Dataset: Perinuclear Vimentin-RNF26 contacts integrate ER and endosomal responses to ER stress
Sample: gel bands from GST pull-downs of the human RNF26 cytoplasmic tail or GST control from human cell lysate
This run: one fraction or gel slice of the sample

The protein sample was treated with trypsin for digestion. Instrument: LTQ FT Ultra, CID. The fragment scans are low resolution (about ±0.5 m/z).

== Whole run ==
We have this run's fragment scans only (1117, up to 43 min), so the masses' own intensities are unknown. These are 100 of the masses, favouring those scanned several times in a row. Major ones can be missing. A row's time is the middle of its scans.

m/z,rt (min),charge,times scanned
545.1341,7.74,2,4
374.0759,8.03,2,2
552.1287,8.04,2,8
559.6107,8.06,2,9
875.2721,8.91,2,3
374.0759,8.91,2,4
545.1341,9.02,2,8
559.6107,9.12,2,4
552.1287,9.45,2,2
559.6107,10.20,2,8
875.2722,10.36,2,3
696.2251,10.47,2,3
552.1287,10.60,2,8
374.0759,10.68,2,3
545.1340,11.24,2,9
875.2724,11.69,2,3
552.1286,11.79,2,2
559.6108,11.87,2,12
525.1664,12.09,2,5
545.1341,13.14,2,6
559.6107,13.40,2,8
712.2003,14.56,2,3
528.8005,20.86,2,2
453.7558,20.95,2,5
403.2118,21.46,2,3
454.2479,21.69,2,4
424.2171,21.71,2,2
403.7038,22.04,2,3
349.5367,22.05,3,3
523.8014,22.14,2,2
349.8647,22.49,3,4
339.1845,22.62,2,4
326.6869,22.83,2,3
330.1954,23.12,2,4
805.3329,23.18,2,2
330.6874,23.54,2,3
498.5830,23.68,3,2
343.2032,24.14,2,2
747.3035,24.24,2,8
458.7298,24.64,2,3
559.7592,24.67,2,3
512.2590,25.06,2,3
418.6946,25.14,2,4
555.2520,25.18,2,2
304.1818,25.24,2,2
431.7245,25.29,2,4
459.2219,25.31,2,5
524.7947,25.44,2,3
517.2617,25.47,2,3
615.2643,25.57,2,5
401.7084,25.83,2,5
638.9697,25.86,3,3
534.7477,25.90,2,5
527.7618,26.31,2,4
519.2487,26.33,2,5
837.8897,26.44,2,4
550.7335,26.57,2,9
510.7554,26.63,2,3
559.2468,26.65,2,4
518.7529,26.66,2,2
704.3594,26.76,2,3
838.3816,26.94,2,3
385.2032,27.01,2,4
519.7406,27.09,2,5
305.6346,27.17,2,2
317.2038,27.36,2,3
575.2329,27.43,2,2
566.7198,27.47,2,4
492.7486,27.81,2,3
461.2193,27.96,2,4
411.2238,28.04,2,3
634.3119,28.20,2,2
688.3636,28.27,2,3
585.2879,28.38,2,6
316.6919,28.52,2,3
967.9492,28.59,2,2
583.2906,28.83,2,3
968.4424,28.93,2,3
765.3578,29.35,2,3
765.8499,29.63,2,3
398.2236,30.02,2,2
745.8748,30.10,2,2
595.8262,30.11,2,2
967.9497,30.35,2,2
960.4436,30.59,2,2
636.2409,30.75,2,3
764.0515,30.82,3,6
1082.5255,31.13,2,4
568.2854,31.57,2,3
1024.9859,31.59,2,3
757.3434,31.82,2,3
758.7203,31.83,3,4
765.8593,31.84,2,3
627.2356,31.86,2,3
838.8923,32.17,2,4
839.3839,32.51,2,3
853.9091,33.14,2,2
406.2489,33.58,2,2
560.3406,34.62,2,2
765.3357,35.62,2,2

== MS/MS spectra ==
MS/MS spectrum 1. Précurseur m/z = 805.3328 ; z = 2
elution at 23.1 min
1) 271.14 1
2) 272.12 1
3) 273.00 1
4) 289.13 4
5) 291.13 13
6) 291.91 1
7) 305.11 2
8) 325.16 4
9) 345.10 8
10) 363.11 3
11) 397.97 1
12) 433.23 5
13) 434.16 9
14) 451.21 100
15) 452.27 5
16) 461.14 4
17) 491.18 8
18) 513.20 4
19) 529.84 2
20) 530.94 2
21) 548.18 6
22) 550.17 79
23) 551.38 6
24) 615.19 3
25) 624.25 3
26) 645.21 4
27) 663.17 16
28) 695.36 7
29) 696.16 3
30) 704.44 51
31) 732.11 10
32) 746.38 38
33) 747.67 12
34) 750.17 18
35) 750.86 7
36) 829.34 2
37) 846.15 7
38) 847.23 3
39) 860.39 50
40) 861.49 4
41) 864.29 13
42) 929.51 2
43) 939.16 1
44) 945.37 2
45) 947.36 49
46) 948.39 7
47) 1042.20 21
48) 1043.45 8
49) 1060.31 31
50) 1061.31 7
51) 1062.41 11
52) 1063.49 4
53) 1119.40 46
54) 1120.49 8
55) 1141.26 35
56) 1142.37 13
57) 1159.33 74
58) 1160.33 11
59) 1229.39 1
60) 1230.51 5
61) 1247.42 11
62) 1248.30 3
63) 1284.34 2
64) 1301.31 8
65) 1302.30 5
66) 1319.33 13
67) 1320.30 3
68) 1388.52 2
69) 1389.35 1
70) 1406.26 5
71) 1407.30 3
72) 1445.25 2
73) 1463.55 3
Best match: DSC(+57.02)QGDSGGPVVC(+57.02)SGK (confidence 99%)
Peaks accounted for: y3+ 291.13 | b3-H2O+ 345.10 | b3+ 363.11 | y4-NH3+ 434.16 | y4+ 451.21 | y4+ 13C 452.27 | b4+ 491.18 | b5-NH3+ 530.94 | b5+ 548.18 | y5+ 550.17 | y13-H2O++ 615.19 | y13++ 624.25 | b6-H2O+ 645.21 | b6+ 663.17 | y14++ 704.44 | b7-H2O+ 732.11 | y7+ 746.38 | y15++ 747.67 | b7+ 750.17 | b9-H2O+ 846.15 | y9+ 860.39 | y9+ 13C 861.49 | b9+ 864.29 | y10+ 947.36 | y10+ 13C 948.39 | b11-H2O+ 1042.20 | b11+ 1060.31 | b11+ 13C 1061.31 | y11+ 1062.41 | y11+ 13C 1063.49 | y12+ 1119.40 | y12+ 13C 1120.49 | b12+ 1159.33 | b12+ 13C 1160.33 | y13-NH3+ 1230.51 | y13+ 1247.42 | y13+ 13C 1248.30 | b13-H2O+ 1301.31 | b13-H2O+ 13C 1302.30 | b13+ 1319.33 | b13+ 13C 1320.30 | b14-H2O+ 1388.52 | b15+ 1463.55

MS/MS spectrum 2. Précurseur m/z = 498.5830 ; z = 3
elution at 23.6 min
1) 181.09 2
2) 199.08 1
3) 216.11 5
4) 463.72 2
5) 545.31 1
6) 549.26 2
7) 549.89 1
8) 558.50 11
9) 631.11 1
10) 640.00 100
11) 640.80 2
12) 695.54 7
Best match: SQYEQLAEQNRK (confidence 90%)
Peaks accounted for: b2+ 216.11 | y9-H2O++ 549.26 | y9++ 558.50 | y10++ 640.00

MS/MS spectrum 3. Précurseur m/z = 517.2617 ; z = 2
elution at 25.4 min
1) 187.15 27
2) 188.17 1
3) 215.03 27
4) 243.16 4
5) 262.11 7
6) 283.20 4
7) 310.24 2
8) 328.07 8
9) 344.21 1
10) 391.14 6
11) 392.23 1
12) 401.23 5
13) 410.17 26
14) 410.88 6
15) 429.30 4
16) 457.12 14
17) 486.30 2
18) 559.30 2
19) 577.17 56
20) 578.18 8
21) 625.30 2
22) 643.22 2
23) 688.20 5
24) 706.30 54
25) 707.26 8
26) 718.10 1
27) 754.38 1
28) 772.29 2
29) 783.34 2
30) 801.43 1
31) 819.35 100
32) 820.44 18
Best match: TLLEGEESR (confidence 98%)
Peaks accounted for: a2+ 187.15 | b2+ 215.03 | y2+ 262.11 | b3-H2O+ 310.24 | b3+ 328.07 | y3+ 391.14 | y3+ 13C 392.23 | y7-H2O++ 401.23 | y7++ 410.17 | b4+ 457.12 | a5+ 486.30 | y5+ 577.17 | y5+ 13C 578.18 | b6+ 643.22 | y6-H2O+ 688.20 | y6+ 706.30 | y6+ 13C 707.26 | b7+ 772.29 | y7+ 819.35 | y7+ 13C 820.44

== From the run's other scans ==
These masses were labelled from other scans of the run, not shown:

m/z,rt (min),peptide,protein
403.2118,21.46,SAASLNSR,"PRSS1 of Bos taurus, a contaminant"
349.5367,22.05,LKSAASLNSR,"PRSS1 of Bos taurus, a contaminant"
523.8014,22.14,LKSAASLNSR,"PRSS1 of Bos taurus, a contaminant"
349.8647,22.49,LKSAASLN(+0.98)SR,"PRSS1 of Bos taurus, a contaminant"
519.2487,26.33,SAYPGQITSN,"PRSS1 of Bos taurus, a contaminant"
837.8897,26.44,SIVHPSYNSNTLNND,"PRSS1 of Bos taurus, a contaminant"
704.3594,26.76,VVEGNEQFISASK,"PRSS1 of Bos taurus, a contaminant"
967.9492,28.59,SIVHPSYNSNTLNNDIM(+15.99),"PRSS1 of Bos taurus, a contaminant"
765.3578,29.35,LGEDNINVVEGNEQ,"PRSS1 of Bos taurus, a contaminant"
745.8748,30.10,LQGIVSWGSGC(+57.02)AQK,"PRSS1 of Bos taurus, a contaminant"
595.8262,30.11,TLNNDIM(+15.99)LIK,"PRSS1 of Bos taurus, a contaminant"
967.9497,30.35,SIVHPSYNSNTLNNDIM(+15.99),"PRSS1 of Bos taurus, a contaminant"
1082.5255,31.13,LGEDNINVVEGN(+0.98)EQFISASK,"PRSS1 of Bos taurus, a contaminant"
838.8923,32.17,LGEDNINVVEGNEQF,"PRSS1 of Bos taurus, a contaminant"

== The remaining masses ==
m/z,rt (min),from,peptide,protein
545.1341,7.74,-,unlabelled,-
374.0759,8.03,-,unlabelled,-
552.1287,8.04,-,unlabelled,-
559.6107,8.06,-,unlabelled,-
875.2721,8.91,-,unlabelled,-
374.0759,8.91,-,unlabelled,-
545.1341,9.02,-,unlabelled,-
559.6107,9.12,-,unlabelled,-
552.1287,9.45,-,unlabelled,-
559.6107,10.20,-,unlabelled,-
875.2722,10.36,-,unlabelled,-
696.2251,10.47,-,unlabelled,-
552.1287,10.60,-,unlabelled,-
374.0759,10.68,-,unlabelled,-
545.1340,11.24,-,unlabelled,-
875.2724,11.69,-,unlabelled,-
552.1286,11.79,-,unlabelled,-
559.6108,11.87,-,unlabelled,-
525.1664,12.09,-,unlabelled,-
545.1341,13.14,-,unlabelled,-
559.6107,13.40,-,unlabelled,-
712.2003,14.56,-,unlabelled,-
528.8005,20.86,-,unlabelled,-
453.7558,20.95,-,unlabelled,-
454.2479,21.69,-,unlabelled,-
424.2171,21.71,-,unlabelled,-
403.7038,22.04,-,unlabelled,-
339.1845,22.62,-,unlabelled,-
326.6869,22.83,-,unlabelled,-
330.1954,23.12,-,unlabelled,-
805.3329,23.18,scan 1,DSC(+57.02)QGDSGGPVVC(+57.02)SGK,"PRSS1 of Bos taurus, a contaminant"
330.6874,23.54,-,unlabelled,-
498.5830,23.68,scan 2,SQYEQLAEQNRK,"KRT10 (or a close relative), a contaminant"
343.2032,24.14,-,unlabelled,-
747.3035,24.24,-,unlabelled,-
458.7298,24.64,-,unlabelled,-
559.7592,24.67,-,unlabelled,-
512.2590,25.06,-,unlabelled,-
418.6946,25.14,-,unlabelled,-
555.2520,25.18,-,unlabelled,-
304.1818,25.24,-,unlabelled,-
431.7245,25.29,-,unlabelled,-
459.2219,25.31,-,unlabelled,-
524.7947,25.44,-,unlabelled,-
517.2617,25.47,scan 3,TLLEGEESR,"KRT1 (or a close relative), a contaminant"
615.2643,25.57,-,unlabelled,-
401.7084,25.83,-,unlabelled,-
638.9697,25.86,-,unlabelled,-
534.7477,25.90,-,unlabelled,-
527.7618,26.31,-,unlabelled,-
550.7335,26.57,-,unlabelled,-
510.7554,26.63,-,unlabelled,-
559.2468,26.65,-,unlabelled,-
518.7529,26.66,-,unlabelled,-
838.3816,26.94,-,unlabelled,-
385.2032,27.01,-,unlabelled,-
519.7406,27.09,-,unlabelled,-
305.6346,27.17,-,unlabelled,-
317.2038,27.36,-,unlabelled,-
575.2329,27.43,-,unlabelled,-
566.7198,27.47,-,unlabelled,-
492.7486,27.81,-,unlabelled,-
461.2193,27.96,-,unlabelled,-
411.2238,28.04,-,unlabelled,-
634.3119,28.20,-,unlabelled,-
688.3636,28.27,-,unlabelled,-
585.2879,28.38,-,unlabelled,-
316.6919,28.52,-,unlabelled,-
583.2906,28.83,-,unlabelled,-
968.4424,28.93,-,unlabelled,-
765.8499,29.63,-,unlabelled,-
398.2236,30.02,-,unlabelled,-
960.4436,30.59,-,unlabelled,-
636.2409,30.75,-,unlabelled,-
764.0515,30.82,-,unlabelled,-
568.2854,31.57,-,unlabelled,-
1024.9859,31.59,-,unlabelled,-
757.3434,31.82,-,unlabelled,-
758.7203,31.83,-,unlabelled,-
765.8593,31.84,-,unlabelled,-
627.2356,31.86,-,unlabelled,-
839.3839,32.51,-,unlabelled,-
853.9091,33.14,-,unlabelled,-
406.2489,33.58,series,"probably an ethoxylated polymer, in a series with steps of C2H4O",-
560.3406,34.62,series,"probably an ethoxylated polymer, in a series with steps of C2H4O",-
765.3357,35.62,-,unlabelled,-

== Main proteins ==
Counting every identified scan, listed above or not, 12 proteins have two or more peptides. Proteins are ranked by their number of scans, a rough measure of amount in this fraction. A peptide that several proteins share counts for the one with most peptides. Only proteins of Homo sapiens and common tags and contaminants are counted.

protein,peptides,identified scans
"Serine protease 1 (PRSS1, P00760, Bos taurus), a common contaminant",26,71
"Keratin, type II cytoskeletal 1 (KRT1, P04264), a common contaminant",10,15
"DnaJ homolog subfamily C member 13 (DNAJC13, O75165)",11,13
"Glutathione S-transferase class-mu 26 kDa isozyme (P08515, Schistosoma japonicum)",6,10
"E3 ubiquitin-protein ligase HUWE1 (HUWE1, Q7Z6Z7)",8,8
"Keratin, type I cytoskeletal 9 (KRT9, P35527), a common contaminant",5,6
"Keratin, type I cytoskeletal 10 (KRT10, P13645), a common contaminant",5,5
"E3 ubiquitin-protein ligase RNF26 (RNF26, Q9BY78)",5,5
"Ubiquitin-ribosomal protein eL40 fusion protein (UBA52, P62987) (or a close relative)",3,4
"Keratin, type II cytoskeletal 2 epidermal (KRT2, P35908), a common contaminant",2,3
"Activating signal cointegrator 1 complex subunit 3 (ASCC3, Q8N3C0)",2,2
"Dedicator of cytokinesis protein 7 (DOCK7, Q96N67)",2,2